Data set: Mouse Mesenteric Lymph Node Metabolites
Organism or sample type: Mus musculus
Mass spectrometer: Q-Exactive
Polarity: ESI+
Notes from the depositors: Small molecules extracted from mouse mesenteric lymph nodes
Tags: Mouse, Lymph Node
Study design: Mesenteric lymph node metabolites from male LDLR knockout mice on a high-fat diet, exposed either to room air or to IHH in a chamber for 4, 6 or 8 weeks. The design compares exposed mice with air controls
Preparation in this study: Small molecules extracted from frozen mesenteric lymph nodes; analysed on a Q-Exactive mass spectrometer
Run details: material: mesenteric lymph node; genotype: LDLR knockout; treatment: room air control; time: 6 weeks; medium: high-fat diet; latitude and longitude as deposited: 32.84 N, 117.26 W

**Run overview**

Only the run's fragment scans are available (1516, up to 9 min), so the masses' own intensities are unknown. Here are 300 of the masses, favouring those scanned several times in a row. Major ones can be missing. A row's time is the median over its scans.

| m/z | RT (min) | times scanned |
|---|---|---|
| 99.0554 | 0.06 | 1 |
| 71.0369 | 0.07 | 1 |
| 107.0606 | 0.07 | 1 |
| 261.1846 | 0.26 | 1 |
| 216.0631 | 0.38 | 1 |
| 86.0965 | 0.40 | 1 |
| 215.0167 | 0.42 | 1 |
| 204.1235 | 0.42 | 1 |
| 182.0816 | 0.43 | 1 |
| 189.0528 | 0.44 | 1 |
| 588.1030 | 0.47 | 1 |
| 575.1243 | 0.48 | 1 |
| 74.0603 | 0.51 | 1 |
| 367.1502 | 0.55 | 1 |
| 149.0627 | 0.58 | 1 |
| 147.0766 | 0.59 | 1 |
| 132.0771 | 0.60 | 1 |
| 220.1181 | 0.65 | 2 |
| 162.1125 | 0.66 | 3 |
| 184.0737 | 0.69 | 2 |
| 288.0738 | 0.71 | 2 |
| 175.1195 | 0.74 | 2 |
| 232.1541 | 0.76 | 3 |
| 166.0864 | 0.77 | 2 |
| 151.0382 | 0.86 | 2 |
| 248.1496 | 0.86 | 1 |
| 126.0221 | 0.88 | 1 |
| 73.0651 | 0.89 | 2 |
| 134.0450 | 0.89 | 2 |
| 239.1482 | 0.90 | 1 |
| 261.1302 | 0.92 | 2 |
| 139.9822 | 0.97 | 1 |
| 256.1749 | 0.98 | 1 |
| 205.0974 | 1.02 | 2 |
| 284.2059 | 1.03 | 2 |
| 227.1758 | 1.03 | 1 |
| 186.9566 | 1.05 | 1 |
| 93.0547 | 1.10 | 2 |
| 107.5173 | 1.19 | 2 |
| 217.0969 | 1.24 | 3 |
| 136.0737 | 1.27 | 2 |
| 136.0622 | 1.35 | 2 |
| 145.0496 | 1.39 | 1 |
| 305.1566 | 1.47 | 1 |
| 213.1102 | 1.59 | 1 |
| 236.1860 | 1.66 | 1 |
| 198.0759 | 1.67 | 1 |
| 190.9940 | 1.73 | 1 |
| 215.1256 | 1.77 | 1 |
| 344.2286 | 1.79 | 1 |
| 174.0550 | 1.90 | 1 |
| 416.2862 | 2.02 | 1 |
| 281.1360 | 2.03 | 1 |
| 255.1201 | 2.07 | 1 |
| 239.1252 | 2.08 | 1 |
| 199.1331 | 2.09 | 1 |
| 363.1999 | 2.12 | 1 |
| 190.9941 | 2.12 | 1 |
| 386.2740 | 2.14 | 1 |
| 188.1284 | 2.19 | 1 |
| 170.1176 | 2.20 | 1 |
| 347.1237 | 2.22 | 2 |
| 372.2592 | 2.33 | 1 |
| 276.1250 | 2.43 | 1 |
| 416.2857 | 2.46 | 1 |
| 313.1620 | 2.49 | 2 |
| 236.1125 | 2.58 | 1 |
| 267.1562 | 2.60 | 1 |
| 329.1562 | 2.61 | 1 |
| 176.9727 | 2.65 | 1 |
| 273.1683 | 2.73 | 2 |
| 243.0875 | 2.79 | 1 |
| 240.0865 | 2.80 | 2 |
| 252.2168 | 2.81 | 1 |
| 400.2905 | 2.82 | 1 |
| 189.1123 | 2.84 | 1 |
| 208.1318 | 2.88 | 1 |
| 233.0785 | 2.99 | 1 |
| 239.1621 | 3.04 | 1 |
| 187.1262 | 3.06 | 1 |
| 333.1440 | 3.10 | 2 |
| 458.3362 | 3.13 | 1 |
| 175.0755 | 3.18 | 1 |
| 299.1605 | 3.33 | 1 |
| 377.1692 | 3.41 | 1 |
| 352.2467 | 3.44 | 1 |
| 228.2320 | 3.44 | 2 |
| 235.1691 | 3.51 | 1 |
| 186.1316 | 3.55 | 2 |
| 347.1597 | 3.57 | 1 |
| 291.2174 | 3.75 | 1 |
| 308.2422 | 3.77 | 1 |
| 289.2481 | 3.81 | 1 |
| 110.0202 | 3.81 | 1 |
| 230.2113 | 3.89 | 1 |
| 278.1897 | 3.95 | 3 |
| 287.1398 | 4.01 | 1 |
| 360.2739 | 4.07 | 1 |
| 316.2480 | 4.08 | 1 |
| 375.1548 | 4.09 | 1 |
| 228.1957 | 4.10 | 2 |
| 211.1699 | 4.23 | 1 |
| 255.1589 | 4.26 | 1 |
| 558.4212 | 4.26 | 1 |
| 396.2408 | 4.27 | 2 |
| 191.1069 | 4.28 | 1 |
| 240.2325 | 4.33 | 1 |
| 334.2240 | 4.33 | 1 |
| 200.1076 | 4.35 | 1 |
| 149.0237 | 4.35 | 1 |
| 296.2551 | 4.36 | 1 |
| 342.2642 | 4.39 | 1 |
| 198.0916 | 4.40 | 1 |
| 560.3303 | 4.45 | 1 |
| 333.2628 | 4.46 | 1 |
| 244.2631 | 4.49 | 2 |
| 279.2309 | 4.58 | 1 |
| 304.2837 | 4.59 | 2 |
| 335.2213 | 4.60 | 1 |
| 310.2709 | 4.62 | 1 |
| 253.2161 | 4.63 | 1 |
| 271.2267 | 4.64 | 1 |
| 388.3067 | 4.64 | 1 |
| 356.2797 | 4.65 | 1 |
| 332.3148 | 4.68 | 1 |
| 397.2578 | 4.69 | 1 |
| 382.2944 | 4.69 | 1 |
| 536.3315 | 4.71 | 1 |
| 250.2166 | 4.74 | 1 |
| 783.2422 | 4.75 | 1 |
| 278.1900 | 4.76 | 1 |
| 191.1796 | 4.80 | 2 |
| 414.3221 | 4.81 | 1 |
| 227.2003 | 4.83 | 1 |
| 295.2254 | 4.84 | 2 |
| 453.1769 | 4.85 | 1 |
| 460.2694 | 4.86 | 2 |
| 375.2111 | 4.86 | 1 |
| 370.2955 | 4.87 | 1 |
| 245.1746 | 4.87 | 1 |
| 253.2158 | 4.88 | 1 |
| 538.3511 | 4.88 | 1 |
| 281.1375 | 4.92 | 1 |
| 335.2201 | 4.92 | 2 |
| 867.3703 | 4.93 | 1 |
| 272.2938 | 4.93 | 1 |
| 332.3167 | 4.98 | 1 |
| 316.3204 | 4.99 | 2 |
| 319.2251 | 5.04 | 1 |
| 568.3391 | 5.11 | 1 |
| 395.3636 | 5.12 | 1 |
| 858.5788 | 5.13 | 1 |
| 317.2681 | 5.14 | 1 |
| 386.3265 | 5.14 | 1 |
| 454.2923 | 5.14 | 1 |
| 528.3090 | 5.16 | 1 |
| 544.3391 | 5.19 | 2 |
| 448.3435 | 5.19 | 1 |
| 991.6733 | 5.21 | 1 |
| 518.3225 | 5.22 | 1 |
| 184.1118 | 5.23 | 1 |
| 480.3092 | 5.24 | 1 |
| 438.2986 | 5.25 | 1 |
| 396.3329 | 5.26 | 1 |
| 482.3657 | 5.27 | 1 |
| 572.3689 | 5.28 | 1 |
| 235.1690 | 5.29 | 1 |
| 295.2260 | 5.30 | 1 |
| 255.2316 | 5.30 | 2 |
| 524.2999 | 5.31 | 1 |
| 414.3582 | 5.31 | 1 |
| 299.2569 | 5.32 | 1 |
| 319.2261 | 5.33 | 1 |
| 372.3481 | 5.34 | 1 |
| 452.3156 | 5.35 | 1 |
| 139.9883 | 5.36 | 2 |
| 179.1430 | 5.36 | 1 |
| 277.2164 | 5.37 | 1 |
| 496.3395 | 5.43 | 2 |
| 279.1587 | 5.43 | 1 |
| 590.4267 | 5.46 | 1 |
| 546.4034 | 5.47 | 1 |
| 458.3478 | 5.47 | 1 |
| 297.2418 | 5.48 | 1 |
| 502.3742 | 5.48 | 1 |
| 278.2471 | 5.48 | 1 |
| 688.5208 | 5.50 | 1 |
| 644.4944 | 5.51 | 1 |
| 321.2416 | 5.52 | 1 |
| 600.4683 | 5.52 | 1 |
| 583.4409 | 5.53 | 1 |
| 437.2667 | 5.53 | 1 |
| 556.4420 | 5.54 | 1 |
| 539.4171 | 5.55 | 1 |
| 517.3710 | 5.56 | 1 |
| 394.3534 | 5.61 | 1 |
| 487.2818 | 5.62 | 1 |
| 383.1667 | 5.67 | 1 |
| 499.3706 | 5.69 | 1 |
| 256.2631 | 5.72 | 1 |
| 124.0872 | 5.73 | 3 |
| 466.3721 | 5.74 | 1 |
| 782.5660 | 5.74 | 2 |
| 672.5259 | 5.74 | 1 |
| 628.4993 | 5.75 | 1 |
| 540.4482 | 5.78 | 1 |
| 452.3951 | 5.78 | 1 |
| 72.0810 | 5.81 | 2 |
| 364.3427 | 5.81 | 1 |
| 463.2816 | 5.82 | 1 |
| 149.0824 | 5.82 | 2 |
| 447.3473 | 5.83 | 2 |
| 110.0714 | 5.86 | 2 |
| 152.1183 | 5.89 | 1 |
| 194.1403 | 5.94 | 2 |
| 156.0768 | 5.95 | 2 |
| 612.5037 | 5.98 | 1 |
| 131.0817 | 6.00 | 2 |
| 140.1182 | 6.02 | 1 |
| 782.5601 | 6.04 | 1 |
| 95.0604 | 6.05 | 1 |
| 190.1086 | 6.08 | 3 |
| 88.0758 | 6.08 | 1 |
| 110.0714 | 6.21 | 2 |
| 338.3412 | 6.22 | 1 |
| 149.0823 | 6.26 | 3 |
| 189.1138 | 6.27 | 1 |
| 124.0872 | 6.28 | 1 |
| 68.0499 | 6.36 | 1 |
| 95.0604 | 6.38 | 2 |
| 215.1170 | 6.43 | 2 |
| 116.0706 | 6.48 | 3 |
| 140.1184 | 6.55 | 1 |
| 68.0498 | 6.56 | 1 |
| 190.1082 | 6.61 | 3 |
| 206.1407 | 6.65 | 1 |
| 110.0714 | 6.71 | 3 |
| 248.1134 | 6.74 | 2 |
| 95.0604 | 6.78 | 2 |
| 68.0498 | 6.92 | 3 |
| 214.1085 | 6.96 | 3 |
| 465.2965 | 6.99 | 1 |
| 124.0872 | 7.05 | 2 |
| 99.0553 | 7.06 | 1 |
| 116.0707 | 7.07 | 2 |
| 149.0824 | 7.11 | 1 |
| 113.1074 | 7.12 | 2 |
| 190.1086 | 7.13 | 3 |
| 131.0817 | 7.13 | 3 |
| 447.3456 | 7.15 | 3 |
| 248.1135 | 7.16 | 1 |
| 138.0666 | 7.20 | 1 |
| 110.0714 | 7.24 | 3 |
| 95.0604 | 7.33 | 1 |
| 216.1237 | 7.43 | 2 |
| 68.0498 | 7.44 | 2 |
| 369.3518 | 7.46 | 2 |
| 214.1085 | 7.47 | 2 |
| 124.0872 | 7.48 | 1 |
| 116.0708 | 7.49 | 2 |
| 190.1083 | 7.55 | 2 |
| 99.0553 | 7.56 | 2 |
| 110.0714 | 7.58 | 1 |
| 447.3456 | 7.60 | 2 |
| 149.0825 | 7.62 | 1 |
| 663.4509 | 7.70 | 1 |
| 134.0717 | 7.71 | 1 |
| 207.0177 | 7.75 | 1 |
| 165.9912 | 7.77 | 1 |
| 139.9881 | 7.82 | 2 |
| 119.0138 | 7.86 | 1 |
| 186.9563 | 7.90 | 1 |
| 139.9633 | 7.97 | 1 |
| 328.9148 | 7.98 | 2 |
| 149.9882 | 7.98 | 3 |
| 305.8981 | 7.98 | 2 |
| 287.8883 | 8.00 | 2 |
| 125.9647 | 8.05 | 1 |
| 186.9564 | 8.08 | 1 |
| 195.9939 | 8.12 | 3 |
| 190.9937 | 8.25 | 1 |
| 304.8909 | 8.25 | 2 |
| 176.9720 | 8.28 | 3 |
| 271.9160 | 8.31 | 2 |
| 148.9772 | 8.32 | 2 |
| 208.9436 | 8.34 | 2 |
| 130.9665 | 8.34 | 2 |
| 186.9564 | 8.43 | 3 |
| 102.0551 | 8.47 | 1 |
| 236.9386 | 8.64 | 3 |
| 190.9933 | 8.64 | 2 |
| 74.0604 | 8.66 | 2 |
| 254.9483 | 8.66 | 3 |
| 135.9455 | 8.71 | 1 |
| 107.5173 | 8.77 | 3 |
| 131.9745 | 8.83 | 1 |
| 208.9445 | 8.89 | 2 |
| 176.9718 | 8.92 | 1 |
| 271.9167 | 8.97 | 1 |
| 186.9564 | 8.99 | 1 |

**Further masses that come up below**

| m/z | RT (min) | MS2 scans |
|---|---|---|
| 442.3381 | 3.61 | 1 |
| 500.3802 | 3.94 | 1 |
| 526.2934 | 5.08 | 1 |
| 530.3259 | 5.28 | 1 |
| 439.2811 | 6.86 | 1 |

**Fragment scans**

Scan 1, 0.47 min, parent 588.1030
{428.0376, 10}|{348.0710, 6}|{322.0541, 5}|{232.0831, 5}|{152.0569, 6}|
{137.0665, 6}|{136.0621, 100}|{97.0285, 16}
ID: Tentatively CCOC1OC(COP(=O)(O)OP(=O)(O)OCC2OC(n3cnc4c(N)ncnc43)C(O)C2O)C(O)C1O or a related isomer (C17H27N5O14P2, [M+H]+).
Peak assignments: 97.0285 = C5H5O2+

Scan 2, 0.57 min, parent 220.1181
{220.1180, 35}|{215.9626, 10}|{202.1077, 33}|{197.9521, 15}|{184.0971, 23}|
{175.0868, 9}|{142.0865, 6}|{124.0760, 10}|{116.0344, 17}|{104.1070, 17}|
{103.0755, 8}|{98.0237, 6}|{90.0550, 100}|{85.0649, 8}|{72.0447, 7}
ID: Putatively pantothenic acid (C9H17NO5, [M+H]+): CC(C)(CO)C(O)C(=O)NCCC(=O)O Stereochemistry is not determined. (Organooxygen compounds).
Peak assignments: 72.0447 = C3H6NO+ | 85.0649 = C5H9O+ | 90.0550 = C3H8NO2+ | 98.0237 = C4H4NO2+ | 103.0755 = C5H11O2+ | 116.0344 = C4H6NO3+ | 124.0760 = C7H10NO+ | 142.0865 = C7H12NO2+ (C2H6O3 lost) | 184.0971 = C9H14NO3+ (2 H2O lost) | 202.1077 = C9H16NO4+ (H2O lost) | 220.1180 = C9H18NO5+ (precursor)

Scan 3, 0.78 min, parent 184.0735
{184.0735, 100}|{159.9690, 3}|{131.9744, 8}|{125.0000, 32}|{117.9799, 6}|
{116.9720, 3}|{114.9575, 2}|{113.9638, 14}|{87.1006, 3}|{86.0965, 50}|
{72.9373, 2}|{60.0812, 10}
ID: [M+H]+ of Phosphocholine (C5H14NO4P); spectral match. C[N+](C)(C)CCOP(=O)([O-])O Stereochemistry is not determined.
Peak assignments: 60.0812 = C3H10N+ protonated trimethylamine | 86.0965 = C5H12N+ (H3PO4 lost) | 125.0000 = C2H6O4P+ (C3H9N lost) | 184.0735 = C5H15NO4P+ (precursor)

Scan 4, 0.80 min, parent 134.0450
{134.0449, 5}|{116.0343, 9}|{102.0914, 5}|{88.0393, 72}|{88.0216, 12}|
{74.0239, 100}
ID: Aspartic acid, NC(CC(=O)O)C(=O)O; C4H7NO4, [M+H]+. No standard was run. Likely class: Carboxylic acids and derivatives.
Peak assignments: 74.0239 = C2H4NO2+ (C2H4O2 lost) | 88.0393 = C3H6NO2+ (CH2O2 lost) | 116.0343 = C4H6NO3+ (H2O lost) | 134.0449 = C4H8NO4+ (precursor)
Possible structures for C4H7NO4 [M+H]+ (probability): Aspartic acid, NC(CC(=O)O)C(=O)O 0.96 | not listed 0.04

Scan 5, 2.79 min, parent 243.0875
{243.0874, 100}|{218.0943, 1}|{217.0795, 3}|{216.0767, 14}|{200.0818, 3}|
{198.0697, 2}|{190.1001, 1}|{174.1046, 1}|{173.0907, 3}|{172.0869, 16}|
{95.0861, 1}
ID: [M+H]+ of lumichrome (C12H10N4O2); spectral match. Cc1cc2nc3[nH]c(=O)[nH]c(=O)c3nc2cc1C Isomers are not excluded. Class: Organoheterocyclic compounds > Pteridines and derivatives.
Peak assignments: 172.0869 = C10H10N3+ (C2HNO2 lost) | 200.0818 = C11H10N3O+ (HNCO lost) | 216.0767 = C11H10N3O2+ (HCN lost) | 243.0874 = C12H11N4O2+ (precursor)

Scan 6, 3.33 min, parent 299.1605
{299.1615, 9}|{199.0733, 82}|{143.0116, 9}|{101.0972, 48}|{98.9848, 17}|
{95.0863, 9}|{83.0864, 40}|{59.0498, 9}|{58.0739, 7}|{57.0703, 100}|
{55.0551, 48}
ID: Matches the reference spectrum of Bis(2-butoxyethyl) hydrogen phosphate. Formula C12H27O6P, ion [M+H]+, structure C(COP(=O)(O)OCCOCCCC)OCCCC.
Peak assignments: 55.0551 = C4H7+ | 57.0703 = C4H9+ | 59.0498 = C3H7O+ | 83.0864 = C6H11+ | 98.9848 = H4O4P+ | 101.0972 = C6H13O+ | 199.0733 = C6H16O5P+ | 299.1615 = C12H28O6P+ (precursor)

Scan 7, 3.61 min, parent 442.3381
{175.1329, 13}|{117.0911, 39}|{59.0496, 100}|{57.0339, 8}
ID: Likely PPG (7), CC(O)COC(C)COC(C)COC(C)COC(C)COC(C)COC(C)CO (C21H44O8, [M+NH4]+). Likely class: Organooxygen compounds.
Peak assignments: 57.0339 = C3H5O+ | 59.0496 = C3H7O+ | 117.0911 = C6H13O2+ | 175.1329 = C9H19O3+
Possible structures for C21H44O8 [M+NH4]+ (probability): PPG (7), CC(O)COC(C)COC(C)COC(C)COC(C)COC(C)COC(C)CO 0.86 | CC(O)COCC(C)OCC(C)OCC(C)OCC(C)OCC(C)OCC(C)O 0.03 | not listed 0.11

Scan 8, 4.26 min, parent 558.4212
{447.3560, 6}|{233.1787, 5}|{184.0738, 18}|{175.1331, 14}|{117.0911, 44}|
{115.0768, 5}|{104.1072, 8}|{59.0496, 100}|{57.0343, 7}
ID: PPG (9), CC(O)COC(C)COC(C)COC(C)COC(C)COC(C)COC(C)COC(C)COC(C)CO; C27H56O10, [M+NH4]+. No standard was run. Likely class: Organooxygen compounds.
Peak assignments: 57.0343 = C3H5O+ | 59.0496 = C3H7O+ | 115.0768 = C6H11O2+ | 117.0911 = C6H13O2+ | 175.1331 = C9H19O3+
Possible structures for C27H56O10 [M+NH4]+ (probability): PPG (9), CC(O)COC(C)COC(C)COC(C)COC(C)COC(C)COC(C)COC(C)COC(C)CO 0.95 | not listed 0.05

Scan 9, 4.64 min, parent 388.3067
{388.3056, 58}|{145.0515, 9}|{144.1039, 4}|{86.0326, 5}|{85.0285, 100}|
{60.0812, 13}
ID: CAR 14:0;O, C21H41NO5, [M+H]+; acylcarnitine by its class-specific fragments. The places of the oxygens and of any double bond are not determined.
Peak assignments: 60.0812 = C3H10N+ | 85.0285 = C4H5O2+ | 388.3056 = C21H42NO5+ (precursor)

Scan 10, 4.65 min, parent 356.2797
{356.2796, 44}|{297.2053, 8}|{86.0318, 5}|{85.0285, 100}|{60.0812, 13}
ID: Lipid: CAR 13:1 (C20H37NO4, [M+H]+). The chain is known only by its carbons and double bonds.
Peak assignments: 60.0812 = C3H10N+ | 85.0285 = C4H5O2+ | 297.2053 = C17H29O4+ (C3H9N lost) | 356.2796 = C20H38NO4+ (precursor)

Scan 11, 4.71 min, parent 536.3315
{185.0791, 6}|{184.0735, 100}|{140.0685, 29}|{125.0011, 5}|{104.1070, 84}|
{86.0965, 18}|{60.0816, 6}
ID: Tentatively the lipid LPC 18:2;O (C26H50NO8P, [M+H]+).
Peak assignments: 60.0816 = C3H10N+ | 86.0965 = C5H12N+ | 104.1070 = C5H14NO+ | 125.0011 = C2H6O4P+ | 184.0735 = C5H15NO4P+

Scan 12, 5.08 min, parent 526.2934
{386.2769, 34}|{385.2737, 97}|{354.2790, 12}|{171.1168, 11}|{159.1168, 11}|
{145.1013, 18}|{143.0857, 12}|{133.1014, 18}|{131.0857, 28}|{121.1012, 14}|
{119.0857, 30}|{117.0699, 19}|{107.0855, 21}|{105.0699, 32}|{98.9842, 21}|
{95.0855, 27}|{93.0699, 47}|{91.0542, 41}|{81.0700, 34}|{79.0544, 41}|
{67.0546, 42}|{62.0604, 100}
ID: lysophosphatidylethanolamine; LPE 22:6; C27H44NO7P; [M+H]+.
Peak assignments: 62.0604 = C2H8NO+ | 67.0546 = C5H7+ | 79.0544 = C6H7+ | 81.0700 = C6H9+ | 91.0542 = C7H7+ | 93.0699 = C7H9+ | 95.0855 = C7H11+ | 98.9842 = H4O4P+ | 105.0699 = C8H9+ | 107.0855 = C8H11+ | 117.0699 = C9H9+ | 119.0857 = C9H11+ | 121.1012 = C9H13+ | 131.0857 = C10H11+ | 133.1014 = C10H13+ | 143.0857 = C11H11+ | 145.1013 = C11H13+ | 159.1168 = C12H15+ | 171.1168 = C13H15+ | 385.2737 = C25H37O3+

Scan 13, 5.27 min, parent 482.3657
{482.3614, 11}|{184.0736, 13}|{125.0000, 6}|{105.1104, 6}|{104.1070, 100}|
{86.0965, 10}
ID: Tentatively the lipid LPC O-16:0 (C24H52NO6P, [M+H]+).
Peak assignments: 86.0965 = C5H12N+ | 104.1070 = C5H14NO+ | 125.0000 = C2H6O4P+ | 184.0736 = C5H15NO4P+ | 482.3614 = C24H53NO6P+ (precursor)

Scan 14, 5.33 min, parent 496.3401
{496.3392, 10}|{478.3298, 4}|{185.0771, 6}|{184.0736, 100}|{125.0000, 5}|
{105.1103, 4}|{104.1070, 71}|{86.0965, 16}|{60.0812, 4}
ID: LPC 16:0, C24H50NO7P, [M+H]+; lysophosphatidylcholine by its class-specific fragments. Branching and the place of the chain on the backbone are not determined.
Peak assignments: 60.0812 = C3H10N+ | 86.0965 = C5H12N+ | 104.1070 = C5H14NO+ | 125.0000 = C2H6O4P+ | 184.0736 = C5H15NO4P+ | 478.3298 = C24H49NO6P+ (H2O lost) | 496.3392 = C24H51NO7P+ (precursor)

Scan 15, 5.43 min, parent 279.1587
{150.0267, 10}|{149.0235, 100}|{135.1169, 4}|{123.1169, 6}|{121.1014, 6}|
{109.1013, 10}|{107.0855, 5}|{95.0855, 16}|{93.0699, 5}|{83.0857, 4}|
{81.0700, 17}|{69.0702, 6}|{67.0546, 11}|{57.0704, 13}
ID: Tentatively Dibutyl phthalate, CCCCOC(=O)c1ccccc1C(=O)OCCCC or a related isomer (C16H22O4, [M+H]+). Likely class: Benzene and substituted derivatives.
Peak assignments: 57.0704 = C4H9+ | 67.0546 = C5H7+ | 69.0702 = C5H9+ | 81.0700 = C6H9+ | 83.0857 = C6H11+ | 93.0699 = C7H9+ | 95.0855 = C7H11+ | 107.0855 = C8H11+ | 109.1013 = C8H13+ | 121.1014 = C9H13+ | 123.1169 = C9H15+ | 135.1169 = C10H15+ | 149.0235 = C8H5O3+

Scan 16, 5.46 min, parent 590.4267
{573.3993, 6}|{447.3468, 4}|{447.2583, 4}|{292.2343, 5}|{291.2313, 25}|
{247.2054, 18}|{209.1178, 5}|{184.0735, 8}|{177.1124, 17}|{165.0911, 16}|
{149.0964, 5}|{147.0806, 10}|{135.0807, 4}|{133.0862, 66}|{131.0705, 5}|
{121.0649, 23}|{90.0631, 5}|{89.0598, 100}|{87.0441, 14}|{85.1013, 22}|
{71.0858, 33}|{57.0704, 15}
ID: Tentatively CCCCCCCCCc1ccc(OCCOCCOCCOCCOCCOCCOCCOCCO)cc1 or a related isomer (C31H56O9, [M+NH4]+). Likely class: Phenol ethers.
Peak assignments: 57.0704 = C4H9+ | 71.0858 = C5H11+ | 85.1013 = C6H13+ | 87.0441 = C4H7O2+ | 121.0649 = C8H9O+ | 131.0705 = C6H11O3+ | 135.0807 = C9H11O+ | 147.0806 = C10H11O+ | 149.0964 = C10H13O+ | 165.0911 = C10H13O2+ | 209.1178 = C12H17O3+ | 247.2054 = C17H27O+ | 291.2313 = C19H31O2+ | 447.2583 = C22H39O9+ | 447.3468 = C28H47O4+ | 573.3993 = C31H57O9+ (NH3 lost)
Possible structures for C31H56O9 [M+NH4]+ (probability): CCCCCCCCCc1ccc(OCCOCCOCCOCCOCCOCCOCCOCCO)cc1 0.42 | CCCCCCC(C)(C)c1ccc(OCCOCCOCCOCCOCCOCCOCCOCCO)cc1 0.07 | CCC(C)CCC(CC)c1ccc(OCCOCCOCCOCCOCCOCCOCCOCCO)cc1 0.03 | not listed 0.48

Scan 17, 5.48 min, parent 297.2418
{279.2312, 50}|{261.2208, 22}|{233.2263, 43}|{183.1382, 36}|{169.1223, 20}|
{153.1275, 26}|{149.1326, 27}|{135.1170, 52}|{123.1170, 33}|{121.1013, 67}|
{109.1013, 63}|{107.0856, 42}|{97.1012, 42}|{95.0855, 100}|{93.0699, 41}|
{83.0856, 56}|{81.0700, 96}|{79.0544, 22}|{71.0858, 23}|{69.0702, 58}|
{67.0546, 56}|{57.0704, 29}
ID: Tentatively the lipid FA 18:1;O2 (C18H34O4, [M+H-H2O]+).
Peak assignments: 57.0704 = C4H9+ | 67.0546 = C5H7+ | 69.0702 = C5H9+ | 71.0858 = C5H11+ | 79.0544 = C6H7+ | 81.0700 = C6H9+ | 83.0856 = C6H11+ | 93.0699 = C7H9+ | 95.0855 = C7H11+ | 97.1012 = C7H13+ | 107.0856 = C8H11+ | 109.1013 = C8H13+ | 121.1013 = C9H13+ | 123.1170 = C9H15+ | 135.1170 = C10H15+ | 149.1326 = C11H17+ | 153.1275 = C10H17O+ | 169.1223 = C10H17O2+ | 183.1382 = C11H19O2+ | 233.2263 = C17H29+ (CH2O2 + H2O lost) | 261.2208 = C18H29O+ (2 H2O lost) | 279.2312 = C18H31O2+ (H2O lost)

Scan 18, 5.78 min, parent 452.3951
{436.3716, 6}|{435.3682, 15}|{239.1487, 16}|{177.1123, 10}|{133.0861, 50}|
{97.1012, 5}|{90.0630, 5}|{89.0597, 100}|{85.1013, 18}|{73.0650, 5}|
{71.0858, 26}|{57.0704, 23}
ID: Tentatively CCCCCCCCCCCCCCOCCOCCOCCOCCOCCO or a related isomer (C24H50O6, [M+NH4]+). Likely class: Organooxygen compounds. This scan alone may not settle the call.
Peak assignments: 57.0704 = C4H9+ | 71.0858 = C5H11+ | 73.0650 = C4H9O+ | 85.1013 = C6H13+ | 97.1012 = C7H13+ | 239.1487 = C10H23O6+ | 435.3682 = C24H51O6+ (NH3 lost)

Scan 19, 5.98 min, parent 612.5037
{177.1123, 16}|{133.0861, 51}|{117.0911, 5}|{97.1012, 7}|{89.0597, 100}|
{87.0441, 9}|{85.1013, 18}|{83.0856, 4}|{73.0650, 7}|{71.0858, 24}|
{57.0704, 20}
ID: Tentatively CCCCCCCCCCCCOCCOCCOCCOCCOCCOCCOCCOCCOCCCC or a related isomer (C32H66O9, [M+NH4]+). Likely class: Organooxygen compounds.
Peak assignments: 57.0704 = C4H9+ | 71.0858 = C5H11+ | 73.0650 = C4H9O+ | 83.0856 = C6H11+ | 85.1013 = C6H13+ | 87.0441 = C4H7O2+ | 97.1012 = C7H13+ | 117.0911 = C6H13O2+

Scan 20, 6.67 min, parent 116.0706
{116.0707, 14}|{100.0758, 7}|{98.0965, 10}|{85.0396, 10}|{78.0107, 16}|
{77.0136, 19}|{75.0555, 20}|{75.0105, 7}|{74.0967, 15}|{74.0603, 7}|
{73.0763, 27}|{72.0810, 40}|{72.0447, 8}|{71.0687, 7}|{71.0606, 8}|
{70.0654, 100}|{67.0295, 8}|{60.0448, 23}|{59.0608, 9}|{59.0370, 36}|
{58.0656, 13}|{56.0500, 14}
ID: Likely Proline, O=C(O)C1CCCN1 (C5H9NO2, [M+H]+).
Peak assignments: 56.0500 = C3H6N+ (C2H4O2 lost) | 58.0656 = C3H8N+ (C2H2O2 lost) | 60.0448 = C2H6NO+ (C3H4O lost) | 70.0654 = C4H8N+ pyrrolinium (proline/pyrrolidine immonium) | 72.0447 = C3H6NO+ (C2H4O lost) | 72.0810 = C4H10N+ (CO2 lost) | 74.0603 = C3H8NO+ (C2H2O lost) | 116.0707 = C5H10NO2+ (precursor)
Possible structures for C5H9NO2 [M+H]+ (probability): Proline, O=C(O)C1CCCN1 0.71 | 2-(prop-1-enylamino)acetic acid, CC=CNCC(=O)O 0.05 | not listed 0.24

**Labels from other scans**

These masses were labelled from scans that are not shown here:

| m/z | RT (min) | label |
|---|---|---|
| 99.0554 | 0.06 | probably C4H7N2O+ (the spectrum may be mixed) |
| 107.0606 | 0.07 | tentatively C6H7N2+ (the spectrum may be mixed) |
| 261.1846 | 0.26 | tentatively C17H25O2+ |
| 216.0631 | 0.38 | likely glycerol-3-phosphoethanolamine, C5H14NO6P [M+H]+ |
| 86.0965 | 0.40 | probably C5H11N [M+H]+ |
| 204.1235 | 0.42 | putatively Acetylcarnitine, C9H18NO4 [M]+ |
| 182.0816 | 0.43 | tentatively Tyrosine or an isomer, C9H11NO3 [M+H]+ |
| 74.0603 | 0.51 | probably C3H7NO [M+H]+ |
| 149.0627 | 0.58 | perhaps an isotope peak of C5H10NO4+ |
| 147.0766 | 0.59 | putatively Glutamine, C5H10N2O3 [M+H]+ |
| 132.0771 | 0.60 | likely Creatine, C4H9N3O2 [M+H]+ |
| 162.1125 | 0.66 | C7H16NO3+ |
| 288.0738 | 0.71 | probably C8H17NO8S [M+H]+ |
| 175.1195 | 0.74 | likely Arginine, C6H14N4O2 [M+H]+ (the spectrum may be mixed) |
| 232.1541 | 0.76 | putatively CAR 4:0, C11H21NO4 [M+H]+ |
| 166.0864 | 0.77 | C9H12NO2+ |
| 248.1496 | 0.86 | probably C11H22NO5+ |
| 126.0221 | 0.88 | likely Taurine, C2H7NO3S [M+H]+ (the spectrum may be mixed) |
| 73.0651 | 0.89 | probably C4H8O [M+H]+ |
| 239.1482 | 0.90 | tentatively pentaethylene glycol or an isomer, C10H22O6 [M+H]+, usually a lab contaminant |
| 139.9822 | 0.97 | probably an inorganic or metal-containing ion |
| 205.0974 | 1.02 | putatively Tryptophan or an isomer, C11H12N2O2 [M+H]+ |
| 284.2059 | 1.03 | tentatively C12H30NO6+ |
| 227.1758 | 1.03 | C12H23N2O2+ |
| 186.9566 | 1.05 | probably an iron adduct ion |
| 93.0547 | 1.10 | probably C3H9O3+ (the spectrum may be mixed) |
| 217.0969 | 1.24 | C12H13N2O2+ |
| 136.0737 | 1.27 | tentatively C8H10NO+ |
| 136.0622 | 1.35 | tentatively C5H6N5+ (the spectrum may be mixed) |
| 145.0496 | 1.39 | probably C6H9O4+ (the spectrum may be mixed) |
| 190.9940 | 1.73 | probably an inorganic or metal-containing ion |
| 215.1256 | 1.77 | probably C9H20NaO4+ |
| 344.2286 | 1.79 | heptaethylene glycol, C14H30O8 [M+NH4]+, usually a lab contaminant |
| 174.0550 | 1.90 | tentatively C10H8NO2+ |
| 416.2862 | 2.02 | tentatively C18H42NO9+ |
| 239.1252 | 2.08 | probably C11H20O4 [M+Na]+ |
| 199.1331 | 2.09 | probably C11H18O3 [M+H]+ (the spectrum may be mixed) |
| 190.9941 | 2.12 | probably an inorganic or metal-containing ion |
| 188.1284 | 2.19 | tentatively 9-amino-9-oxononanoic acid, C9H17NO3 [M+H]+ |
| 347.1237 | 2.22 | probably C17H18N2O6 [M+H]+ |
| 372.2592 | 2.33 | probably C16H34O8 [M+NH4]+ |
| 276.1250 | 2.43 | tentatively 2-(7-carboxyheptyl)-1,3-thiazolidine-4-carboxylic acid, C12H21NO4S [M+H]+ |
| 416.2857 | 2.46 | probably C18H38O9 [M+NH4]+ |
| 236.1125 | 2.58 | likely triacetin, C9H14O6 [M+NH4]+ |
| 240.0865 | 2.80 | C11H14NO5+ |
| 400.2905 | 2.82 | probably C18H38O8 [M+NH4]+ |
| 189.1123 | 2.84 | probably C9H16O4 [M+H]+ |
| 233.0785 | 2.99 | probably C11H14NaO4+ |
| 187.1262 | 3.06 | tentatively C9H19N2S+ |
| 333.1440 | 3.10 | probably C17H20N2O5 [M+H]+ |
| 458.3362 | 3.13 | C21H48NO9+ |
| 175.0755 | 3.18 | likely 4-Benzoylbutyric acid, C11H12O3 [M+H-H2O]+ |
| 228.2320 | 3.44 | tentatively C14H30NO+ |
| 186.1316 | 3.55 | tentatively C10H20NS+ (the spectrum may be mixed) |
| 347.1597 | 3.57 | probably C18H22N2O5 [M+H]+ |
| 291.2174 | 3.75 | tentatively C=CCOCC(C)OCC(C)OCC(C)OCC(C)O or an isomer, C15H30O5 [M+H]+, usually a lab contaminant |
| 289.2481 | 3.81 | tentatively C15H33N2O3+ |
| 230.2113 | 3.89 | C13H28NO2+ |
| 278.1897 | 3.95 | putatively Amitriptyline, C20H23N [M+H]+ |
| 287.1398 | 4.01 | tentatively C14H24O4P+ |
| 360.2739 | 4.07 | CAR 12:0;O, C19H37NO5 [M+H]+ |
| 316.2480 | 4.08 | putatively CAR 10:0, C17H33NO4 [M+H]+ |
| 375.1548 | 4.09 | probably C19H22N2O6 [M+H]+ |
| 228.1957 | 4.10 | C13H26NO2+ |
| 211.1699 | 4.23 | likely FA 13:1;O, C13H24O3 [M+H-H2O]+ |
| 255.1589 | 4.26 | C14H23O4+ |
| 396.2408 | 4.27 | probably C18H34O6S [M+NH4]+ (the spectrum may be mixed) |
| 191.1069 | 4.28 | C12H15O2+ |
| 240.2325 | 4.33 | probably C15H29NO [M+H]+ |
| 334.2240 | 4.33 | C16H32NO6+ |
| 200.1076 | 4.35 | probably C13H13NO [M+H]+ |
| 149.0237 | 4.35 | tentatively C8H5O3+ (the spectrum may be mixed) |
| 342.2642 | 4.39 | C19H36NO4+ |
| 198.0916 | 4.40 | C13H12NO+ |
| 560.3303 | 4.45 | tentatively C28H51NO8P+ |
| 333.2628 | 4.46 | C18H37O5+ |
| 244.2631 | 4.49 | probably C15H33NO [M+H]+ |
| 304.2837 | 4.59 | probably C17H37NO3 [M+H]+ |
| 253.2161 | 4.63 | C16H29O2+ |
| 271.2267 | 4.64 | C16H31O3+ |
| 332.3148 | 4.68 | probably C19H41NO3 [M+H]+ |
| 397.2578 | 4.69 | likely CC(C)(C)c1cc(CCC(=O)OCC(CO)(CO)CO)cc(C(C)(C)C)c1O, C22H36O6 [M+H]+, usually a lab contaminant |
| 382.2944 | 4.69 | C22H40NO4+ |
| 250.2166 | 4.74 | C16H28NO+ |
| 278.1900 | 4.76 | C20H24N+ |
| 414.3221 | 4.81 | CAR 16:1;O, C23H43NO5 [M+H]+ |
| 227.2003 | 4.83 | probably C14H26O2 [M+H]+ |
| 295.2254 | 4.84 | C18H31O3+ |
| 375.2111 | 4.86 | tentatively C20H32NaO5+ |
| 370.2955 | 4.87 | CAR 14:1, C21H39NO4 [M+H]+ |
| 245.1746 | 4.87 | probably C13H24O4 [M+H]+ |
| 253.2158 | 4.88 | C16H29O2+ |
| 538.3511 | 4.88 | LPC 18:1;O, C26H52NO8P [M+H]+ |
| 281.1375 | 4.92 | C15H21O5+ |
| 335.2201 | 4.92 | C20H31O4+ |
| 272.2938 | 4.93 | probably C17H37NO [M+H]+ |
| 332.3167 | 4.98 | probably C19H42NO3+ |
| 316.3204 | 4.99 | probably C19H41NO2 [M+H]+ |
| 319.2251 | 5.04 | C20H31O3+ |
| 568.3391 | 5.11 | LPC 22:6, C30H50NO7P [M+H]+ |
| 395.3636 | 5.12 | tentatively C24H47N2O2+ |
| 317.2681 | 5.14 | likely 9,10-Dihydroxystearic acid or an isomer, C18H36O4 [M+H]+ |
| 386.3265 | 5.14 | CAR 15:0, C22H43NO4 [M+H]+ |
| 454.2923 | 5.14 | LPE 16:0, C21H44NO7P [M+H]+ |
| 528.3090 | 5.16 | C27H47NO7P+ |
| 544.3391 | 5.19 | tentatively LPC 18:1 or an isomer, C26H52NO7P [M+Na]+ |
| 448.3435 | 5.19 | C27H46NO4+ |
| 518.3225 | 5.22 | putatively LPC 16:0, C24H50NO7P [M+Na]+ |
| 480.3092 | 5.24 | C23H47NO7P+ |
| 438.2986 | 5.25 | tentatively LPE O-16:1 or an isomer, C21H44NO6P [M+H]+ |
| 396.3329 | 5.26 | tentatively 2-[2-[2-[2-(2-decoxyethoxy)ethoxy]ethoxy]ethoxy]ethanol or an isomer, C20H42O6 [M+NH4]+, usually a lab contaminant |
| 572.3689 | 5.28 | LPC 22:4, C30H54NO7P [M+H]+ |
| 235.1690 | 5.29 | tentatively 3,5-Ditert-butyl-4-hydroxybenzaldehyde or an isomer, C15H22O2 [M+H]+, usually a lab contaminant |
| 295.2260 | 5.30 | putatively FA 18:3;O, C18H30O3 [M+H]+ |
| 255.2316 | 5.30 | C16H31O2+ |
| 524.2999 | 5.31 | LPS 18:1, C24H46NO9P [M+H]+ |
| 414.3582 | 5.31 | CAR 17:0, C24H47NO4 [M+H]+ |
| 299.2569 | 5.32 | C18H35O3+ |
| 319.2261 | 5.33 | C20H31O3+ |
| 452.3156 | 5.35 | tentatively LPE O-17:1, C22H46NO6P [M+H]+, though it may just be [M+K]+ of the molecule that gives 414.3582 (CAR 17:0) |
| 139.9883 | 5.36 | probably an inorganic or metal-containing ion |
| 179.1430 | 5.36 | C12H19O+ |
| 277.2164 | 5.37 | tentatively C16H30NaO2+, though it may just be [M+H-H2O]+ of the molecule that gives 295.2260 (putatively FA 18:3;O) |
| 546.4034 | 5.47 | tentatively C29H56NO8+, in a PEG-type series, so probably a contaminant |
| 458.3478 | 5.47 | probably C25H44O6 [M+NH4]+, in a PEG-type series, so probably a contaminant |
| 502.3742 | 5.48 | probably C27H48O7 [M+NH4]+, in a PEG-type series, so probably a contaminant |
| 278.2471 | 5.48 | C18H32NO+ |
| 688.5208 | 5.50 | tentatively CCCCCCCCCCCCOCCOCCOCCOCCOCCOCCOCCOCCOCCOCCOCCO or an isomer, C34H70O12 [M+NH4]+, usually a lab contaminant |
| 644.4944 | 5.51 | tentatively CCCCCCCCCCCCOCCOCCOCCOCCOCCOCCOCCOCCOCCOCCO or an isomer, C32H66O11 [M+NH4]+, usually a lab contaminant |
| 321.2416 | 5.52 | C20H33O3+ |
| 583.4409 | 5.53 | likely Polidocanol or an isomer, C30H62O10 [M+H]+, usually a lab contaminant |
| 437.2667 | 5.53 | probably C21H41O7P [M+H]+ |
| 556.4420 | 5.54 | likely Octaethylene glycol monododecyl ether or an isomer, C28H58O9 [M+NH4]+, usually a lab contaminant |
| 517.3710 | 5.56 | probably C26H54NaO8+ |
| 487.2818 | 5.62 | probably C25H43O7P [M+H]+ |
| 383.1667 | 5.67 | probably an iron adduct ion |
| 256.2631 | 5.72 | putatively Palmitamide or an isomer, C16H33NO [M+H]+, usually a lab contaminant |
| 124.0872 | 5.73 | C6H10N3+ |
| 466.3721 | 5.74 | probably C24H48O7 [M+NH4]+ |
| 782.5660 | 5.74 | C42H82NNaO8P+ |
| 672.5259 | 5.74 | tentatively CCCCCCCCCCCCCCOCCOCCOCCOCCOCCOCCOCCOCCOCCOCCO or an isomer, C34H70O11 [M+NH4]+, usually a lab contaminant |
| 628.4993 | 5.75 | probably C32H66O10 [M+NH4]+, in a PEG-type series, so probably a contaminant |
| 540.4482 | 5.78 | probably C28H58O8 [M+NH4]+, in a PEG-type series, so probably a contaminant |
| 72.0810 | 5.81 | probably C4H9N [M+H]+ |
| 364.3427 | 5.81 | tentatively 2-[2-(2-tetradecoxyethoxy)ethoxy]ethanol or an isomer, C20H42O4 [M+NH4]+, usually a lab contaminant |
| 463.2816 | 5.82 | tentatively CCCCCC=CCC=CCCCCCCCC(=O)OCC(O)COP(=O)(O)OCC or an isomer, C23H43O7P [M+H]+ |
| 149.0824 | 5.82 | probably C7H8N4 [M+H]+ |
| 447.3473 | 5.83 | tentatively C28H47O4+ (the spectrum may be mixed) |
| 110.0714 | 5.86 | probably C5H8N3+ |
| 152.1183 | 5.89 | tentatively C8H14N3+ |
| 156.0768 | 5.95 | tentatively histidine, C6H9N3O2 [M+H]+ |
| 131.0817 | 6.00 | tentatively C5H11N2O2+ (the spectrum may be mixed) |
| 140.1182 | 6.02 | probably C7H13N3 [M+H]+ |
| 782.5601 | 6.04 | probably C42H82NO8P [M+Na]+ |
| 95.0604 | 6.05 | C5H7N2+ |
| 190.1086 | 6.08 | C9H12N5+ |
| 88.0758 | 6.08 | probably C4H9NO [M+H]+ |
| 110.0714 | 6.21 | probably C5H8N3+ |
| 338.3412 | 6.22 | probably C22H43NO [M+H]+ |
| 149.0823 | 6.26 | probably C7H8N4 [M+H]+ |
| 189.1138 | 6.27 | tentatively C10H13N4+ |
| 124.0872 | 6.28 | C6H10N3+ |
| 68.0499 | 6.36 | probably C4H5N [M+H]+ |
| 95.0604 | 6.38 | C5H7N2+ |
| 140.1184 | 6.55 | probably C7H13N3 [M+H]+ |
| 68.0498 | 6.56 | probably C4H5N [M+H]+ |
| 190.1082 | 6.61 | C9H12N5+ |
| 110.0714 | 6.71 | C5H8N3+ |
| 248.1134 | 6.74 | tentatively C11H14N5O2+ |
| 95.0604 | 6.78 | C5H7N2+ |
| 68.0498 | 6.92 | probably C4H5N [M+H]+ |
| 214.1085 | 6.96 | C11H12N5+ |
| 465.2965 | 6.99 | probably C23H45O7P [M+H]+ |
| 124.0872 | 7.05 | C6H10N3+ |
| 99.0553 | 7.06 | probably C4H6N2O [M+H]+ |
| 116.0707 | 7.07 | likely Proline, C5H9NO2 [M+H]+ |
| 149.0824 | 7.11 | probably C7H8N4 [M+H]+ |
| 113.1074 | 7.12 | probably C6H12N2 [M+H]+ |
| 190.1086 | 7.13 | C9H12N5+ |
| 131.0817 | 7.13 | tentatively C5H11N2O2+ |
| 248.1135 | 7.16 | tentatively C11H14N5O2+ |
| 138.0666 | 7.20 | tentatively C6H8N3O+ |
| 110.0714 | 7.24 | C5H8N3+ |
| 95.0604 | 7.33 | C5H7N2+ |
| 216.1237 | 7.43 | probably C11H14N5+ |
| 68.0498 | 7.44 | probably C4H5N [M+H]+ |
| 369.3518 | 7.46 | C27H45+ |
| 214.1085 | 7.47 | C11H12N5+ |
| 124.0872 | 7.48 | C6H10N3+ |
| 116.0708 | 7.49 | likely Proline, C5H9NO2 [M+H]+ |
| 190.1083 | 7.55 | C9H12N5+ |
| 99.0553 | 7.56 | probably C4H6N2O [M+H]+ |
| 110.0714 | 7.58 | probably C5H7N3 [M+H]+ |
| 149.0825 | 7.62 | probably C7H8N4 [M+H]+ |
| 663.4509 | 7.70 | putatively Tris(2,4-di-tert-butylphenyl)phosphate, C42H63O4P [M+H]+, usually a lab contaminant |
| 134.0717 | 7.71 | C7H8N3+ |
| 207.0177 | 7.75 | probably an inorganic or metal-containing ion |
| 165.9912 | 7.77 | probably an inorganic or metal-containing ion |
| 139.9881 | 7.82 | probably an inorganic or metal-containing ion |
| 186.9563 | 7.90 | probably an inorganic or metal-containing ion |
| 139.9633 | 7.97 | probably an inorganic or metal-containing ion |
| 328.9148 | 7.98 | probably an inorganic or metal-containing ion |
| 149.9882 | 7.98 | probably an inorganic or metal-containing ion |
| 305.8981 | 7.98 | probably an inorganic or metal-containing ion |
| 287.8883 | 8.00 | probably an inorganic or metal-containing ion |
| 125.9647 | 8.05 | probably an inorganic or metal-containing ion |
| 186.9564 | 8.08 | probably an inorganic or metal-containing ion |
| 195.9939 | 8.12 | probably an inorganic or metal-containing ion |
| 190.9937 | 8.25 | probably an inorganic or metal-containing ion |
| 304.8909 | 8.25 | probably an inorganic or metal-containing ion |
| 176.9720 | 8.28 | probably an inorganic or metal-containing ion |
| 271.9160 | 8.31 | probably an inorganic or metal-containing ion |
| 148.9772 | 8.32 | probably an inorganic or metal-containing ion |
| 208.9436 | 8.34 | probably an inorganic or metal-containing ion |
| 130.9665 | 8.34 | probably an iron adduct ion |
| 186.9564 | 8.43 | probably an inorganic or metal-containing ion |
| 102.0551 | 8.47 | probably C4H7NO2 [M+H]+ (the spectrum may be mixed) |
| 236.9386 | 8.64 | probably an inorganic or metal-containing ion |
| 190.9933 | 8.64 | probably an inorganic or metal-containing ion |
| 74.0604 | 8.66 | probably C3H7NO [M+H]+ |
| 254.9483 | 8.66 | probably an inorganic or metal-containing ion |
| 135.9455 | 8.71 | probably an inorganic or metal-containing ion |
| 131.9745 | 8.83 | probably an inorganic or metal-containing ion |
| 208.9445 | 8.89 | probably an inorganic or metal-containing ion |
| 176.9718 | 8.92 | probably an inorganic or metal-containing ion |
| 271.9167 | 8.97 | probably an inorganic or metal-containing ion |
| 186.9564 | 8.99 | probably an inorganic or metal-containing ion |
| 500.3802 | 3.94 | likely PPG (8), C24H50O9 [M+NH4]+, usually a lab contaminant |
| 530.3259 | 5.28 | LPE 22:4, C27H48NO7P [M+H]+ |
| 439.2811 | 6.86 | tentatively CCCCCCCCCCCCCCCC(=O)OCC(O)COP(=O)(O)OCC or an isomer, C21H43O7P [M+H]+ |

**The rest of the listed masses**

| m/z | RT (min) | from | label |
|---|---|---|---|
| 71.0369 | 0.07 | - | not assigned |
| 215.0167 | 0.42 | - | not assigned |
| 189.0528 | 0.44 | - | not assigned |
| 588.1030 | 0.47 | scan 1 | tentatively CCOC1OC(COP(=O)(O)OP(=O)(O)OCC2OC(n3cnc4c(N)ncnc43)C(O)C2O)C(O)C1O or an isomer, C17H27N5O14P2 [M+H]+ |
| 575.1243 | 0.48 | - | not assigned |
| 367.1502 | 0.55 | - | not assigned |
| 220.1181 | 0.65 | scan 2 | putatively pantothenic acid, C9H17NO5 [M+H]+ |
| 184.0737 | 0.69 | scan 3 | putatively Phosphocholine, C5H14NO4P [M+H]+ |
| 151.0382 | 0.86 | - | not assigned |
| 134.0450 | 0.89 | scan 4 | Aspartic acid, C4H7NO4 [M+H]+ |
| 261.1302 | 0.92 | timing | probably [M+Na]+ of the molecule that gives 239.1482 (tentatively pentaethylene glycol or an isomer), usually a lab contaminant |
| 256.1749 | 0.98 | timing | probably [M+NH4]+ of the molecule that gives 239.1482 (tentatively pentaethylene glycol or an isomer), usually a lab contaminant |
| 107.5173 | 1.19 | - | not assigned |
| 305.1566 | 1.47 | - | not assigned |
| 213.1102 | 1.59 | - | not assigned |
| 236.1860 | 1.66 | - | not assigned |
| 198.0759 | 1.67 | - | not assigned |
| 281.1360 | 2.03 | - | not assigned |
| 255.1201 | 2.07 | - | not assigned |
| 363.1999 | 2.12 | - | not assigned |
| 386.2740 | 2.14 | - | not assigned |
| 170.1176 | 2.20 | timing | probably [M+H-H2O]+ of the molecule that gives 188.1284 (tentatively 9-amino-9-oxononanoic acid) |
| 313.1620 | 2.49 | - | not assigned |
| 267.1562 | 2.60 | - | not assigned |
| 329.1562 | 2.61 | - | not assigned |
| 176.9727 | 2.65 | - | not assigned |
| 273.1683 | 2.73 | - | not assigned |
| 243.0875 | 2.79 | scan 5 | putatively lumichrome, C12H10N4O2 [M+H]+ |
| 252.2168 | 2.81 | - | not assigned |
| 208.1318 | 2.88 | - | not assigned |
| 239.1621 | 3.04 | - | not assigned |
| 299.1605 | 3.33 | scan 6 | putatively Bis(2-butoxyethyl) hydrogen phosphate, C12H27O6P [M+H]+, usually a lab contaminant |
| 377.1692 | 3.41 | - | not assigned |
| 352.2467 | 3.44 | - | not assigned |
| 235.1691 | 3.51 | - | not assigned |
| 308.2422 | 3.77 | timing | probably [M+NH4]+ of the molecule that gives 291.2174 (tentatively C=CCOCC(C)OCC(C)OCC(C)OCC(C)O or an isomer), usually a lab contaminant |
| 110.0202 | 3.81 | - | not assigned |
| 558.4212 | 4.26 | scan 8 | PPG (9), C27H56O10 [M+NH4]+, usually a lab contaminant |
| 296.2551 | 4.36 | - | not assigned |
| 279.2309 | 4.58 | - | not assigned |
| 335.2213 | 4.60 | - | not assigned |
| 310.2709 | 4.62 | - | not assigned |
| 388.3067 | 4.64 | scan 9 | CAR 14:0;O, C21H41NO5 [M+H]+ |
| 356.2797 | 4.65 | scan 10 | CAR 13:1, C20H37NO4 [M+H]+ |
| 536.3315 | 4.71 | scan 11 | tentatively LPC 18:2;O, C26H50NO8P [M+H]+ |
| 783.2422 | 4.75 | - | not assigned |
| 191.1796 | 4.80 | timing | probably [M+H-2H2O]+ of the molecule that gives 227.2003 (C14H26O2) |
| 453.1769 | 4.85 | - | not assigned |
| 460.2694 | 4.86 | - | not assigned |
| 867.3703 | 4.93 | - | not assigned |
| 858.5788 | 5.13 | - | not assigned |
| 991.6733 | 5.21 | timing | probably [2M+H]+ of the molecule that gives 518.3225 (putatively LPC 16:0) |
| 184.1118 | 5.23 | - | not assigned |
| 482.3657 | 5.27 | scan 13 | tentatively LPC O-16:0, C24H52NO6P [M+H]+ |
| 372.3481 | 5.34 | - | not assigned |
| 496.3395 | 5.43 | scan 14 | LPC 16:0, C24H50NO7P [M+H]+ |
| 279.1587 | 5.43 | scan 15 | tentatively Dibutyl phthalate or an isomer, C16H22O4 [M+H]+, usually a lab contaminant |
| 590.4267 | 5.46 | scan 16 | tentatively CCCCCCCCCc1ccc(OCCOCCOCCOCCOCCOCCOCCOCCO)cc1 or an isomer, C31H56O9 [M+NH4]+, usually a lab contaminant |
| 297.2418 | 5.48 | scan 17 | tentatively FA 18:1;O2, C18H34O4 [M+H-H2O]+ |
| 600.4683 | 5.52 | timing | probably [M+NH4]+ of the molecule that gives 583.4409 (likely Polidocanol or an isomer), usually a lab contaminant |
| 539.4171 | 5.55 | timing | probably [M+H]+ of the molecule that gives 556.4420 (likely Octaethylene glycol monododecyl ether or an isomer), usually a lab contaminant |
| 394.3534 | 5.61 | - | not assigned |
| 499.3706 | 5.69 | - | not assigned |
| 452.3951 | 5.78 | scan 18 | tentatively CCCCCCCCCCCCCCOCCOCCOCCOCCOCCO or an isomer, C24H50O6 [M+NH4]+, usually a lab contaminant |
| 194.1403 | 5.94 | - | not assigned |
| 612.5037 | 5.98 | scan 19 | tentatively CCCCCCCCCCCCOCCOCCOCCOCCOCCOCCOCCOCCOCCCC or an isomer, C32H66O9 [M+NH4]+, usually a lab contaminant |
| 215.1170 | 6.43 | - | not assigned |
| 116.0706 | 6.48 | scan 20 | likely Proline, C5H9NO2 [M+H]+ |
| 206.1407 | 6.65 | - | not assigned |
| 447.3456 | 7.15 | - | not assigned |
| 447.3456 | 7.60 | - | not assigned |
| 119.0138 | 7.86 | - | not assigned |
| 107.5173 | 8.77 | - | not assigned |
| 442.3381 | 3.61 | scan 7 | likely PPG (7), C21H44O8 [M+NH4]+, usually a lab contaminant |
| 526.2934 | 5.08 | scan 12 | LPE 22:6, C27H44NO7P [M+H]+ |

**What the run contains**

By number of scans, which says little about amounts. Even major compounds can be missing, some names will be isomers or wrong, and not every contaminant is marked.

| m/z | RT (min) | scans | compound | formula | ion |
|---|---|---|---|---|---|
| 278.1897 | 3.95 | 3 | putatively Amitriptyline | C20H23N | [M+H]+ |
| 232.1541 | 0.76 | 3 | putatively CAR 4:0 | C11H21NO4 | [M+H]+ |
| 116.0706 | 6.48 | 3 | likely Proline | C5H9NO2 | [M+H]+ |
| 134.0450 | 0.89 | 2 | Aspartic acid | C4H7NO4 | [M+H]+ |
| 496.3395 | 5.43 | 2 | LPC 16:0 | C24H50NO7P | [M+H]+ |
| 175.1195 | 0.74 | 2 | likely Arginine (the spectrum may be mixed) | C6H14N4O2 | [M+H]+ |
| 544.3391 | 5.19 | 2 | tentatively LPC 18:1 or an isomer | C26H52NO7P | [M+Na]+ |
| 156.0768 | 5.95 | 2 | tentatively histidine | C6H9N3O2 | [M+H]+ |
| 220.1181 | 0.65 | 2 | putatively pantothenic acid | C9H17NO5 | [M+H]+ |
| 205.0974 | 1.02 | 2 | putatively Tryptophan or an isomer | C11H12N2O2 | [M+H]+ |
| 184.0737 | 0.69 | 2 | putatively Phosphocholine | C5H14NO4P | [M+H]+ |
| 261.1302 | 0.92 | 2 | tentatively pentaethylene glycol or an isomer, usually a lab contaminant | C10H22O6 | probably [M+Na]+ |
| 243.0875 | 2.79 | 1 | putatively lumichrome | C12H10N4O2 | [M+H]+ |
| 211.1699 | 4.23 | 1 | likely FA 13:1;O | C13H24O3 | [M+H-H2O]+ |
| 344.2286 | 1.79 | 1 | heptaethylene glycol, usually a lab contaminant | C14H30O8 | [M+NH4]+ |
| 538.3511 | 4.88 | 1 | LPC 18:1;O | C26H52NO8P | [M+H]+ |
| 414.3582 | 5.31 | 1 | CAR 17:0 | C24H47NO4 | [M+H]+ |
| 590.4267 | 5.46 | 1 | tentatively CCCCCCCCCc1ccc(OCCOCCOCCOCCOCCOCCOCCOCCO)cc1 or an isomer, usually a lab contaminant | C31H56O9 | [M+NH4]+ |
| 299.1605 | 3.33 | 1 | putatively Bis(2-butoxyethyl) hydrogen phosphate, usually a lab contaminant | C12H27O6P | [M+H]+ |
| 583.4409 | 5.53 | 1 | likely Polidocanol or an isomer, usually a lab contaminant | C30H62O10 | [M+H]+ |
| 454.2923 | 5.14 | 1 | LPE 16:0 | C21H44NO7P | [M+H]+ |
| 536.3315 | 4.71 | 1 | tentatively LPC 18:2;O | C26H50NO8P | [M+H]+ |
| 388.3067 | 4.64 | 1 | CAR 14:0;O | C21H41NO5 | [M+H]+ |
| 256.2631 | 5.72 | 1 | putatively Palmitamide or an isomer, usually a lab contaminant | C16H33NO | [M+H]+ |
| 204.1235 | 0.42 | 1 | putatively Acetylcarnitine | C9H18NO4 | [M]+ |
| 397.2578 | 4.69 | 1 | likely CC(C)(C)c1cc(CCC(=O)OCC(CO)(CO)CO)cc(C(C)(C)C)c1O, usually a lab contaminant | C22H36O6 | [M+H]+ |
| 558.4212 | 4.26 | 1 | PPG (9), usually a lab contaminant | C27H56O10 | [M+NH4]+ |
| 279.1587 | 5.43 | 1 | tentatively Dibutyl phthalate or an isomer, usually a lab contaminant | C16H22O4 | [M+H]+ |
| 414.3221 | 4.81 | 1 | CAR 16:1;O | C23H43NO5 | [M+H]+ |
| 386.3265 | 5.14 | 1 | CAR 15:0 | C22H43NO4 | [M+H]+ |
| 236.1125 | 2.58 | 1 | likely triacetin | C9H14O6 | [M+NH4]+ |
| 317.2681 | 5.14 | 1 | likely 9,10-Dihydroxystearic acid or an isomer | C18H36O4 | [M+H]+ |
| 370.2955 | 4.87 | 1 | CAR 14:1 | C21H39NO4 | [M+H]+ |
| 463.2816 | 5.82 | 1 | tentatively CCCCCC=CCC=CCCCCCCCC(=O)OCC(O)COP(=O)(O)OCC or an isomer | C23H43O7P | [M+H]+ |
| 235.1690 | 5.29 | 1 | tentatively 3,5-Ditert-butyl-4-hydroxybenzaldehyde or an isomer, usually a lab contaminant | C15H22O2 | [M+H]+ |
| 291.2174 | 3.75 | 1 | tentatively C=CCOCC(C)OCC(C)OCC(C)OCC(C)O or an isomer, usually a lab contaminant | C15H30O5 | [M+H]+ |
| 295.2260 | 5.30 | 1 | putatively FA 18:3;O | C18H30O3 | [M+H]+ |
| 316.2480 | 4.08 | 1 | putatively CAR 10:0 | C17H33NO4 | [M+H]+ |
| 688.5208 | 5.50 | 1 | tentatively CCCCCCCCCCCCOCCOCCOCCOCCOCCOCCOCCOCCOCCOCCOCCO or an isomer, usually a lab contaminant | C34H70O12 | [M+NH4]+ |
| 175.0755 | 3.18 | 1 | likely 4-Benzoylbutyric acid | C11H12O3 | [M+H-H2O]+ |
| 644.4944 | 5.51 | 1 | tentatively CCCCCCCCCCCCOCCOCCOCCOCCOCCOCCOCCOCCOCCOCCO or an isomer, usually a lab contaminant | C32H66O11 | [M+NH4]+ |
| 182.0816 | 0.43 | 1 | tentatively Tyrosine or an isomer | C9H11NO3 | [M+H]+ |
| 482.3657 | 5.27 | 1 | tentatively LPC O-16:0 | C24H52NO6P | [M+H]+ |
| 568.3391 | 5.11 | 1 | LPC 22:6 | C30H50NO7P | [M+H]+ |
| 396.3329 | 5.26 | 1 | tentatively 2-[2-[2-[2-(2-decoxyethoxy)ethoxy]ethoxy]ethoxy]ethanol or an isomer, usually a lab contaminant | C20H42O6 | [M+NH4]+ |
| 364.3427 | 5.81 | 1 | tentatively 2-[2-(2-tetradecoxyethoxy)ethoxy]ethanol or an isomer, usually a lab contaminant | C20H42O4 | [M+NH4]+ |
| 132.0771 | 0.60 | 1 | likely Creatine | C4H9N3O2 | [M+H]+ |
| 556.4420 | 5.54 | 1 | likely Octaethylene glycol monododecyl ether or an isomer, usually a lab contaminant | C28H58O9 | [M+NH4]+ |
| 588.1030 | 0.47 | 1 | tentatively CCOC1OC(COP(=O)(O)OP(=O)(O)OCC2OC(n3cnc4c(N)ncnc43)C(O)C2O)C(O)C1O or an isomer | C17H27N5O14P2 | [M+H]+ |
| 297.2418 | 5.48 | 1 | tentatively FA 18:1;O2 | C18H34O4 | [M+H-H2O]+ |
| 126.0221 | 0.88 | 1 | likely Taurine (the spectrum may be mixed) | C2H7NO3S | [M+H]+ |
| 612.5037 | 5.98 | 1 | tentatively CCCCCCCCCCCCOCCOCCOCCOCCOCCOCCOCCOCCOCCCC or an isomer, usually a lab contaminant | C32H66O9 | [M+NH4]+ |
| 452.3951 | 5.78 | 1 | tentatively CCCCCCCCCCCCCCOCCOCCOCCOCCOCCO or an isomer, usually a lab contaminant | C24H50O6 | [M+NH4]+ |
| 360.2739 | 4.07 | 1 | CAR 12:0;O | C19H37NO5 | [M+H]+ |
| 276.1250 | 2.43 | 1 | tentatively 2-(7-carboxyheptyl)-1,3-thiazolidine-4-carboxylic acid | C12H21NO4S | [M+H]+ |
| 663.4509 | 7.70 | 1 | putatively Tris(2,4-di-tert-butylphenyl)phosphate, usually a lab contaminant | C42H63O4P | [M+H]+ |
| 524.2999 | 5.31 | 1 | LPS 18:1 | C24H46NO9P | [M+H]+ |
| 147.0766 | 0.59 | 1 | putatively Glutamine | C5H10N2O3 | [M+H]+ |
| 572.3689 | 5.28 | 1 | LPC 22:4 | C30H54NO7P | [M+H]+ |
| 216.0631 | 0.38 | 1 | likely glycerol-3-phosphoethanolamine | C5H14NO6P | [M+H]+ |
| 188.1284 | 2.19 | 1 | tentatively 9-amino-9-oxononanoic acid | C9H17NO3 | [M+H]+ |
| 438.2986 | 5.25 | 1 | tentatively LPE O-16:1 or an isomer | C21H44NO6P | [M+H]+ |
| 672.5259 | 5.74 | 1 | tentatively CCCCCCCCCCCCCCOCCOCCOCCOCCOCCOCCOCCOCCOCCOCCO or an isomer, usually a lab contaminant | C34H70O11 | [M+NH4]+ |
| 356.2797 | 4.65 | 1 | CAR 13:1 | C20H37NO4 | [M+H]+ |
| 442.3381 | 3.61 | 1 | likely PPG (7), usually a lab contaminant | C21H44O8 | [M+NH4]+ |
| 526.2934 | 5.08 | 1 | LPE 22:6 | C27H44NO7P | [M+H]+ |
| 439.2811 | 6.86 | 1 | tentatively CCCCCCCCCCCCCCCC(=O)OCC(O)COP(=O)(O)OCC or an isomer | C21H43O7P | [M+H]+ |
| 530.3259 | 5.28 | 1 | LPE 22:4 | C27H48NO7P | [M+H]+ |
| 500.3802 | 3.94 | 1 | likely PPG (8), usually a lab contaminant | C24H50O9 | [M+NH4]+ |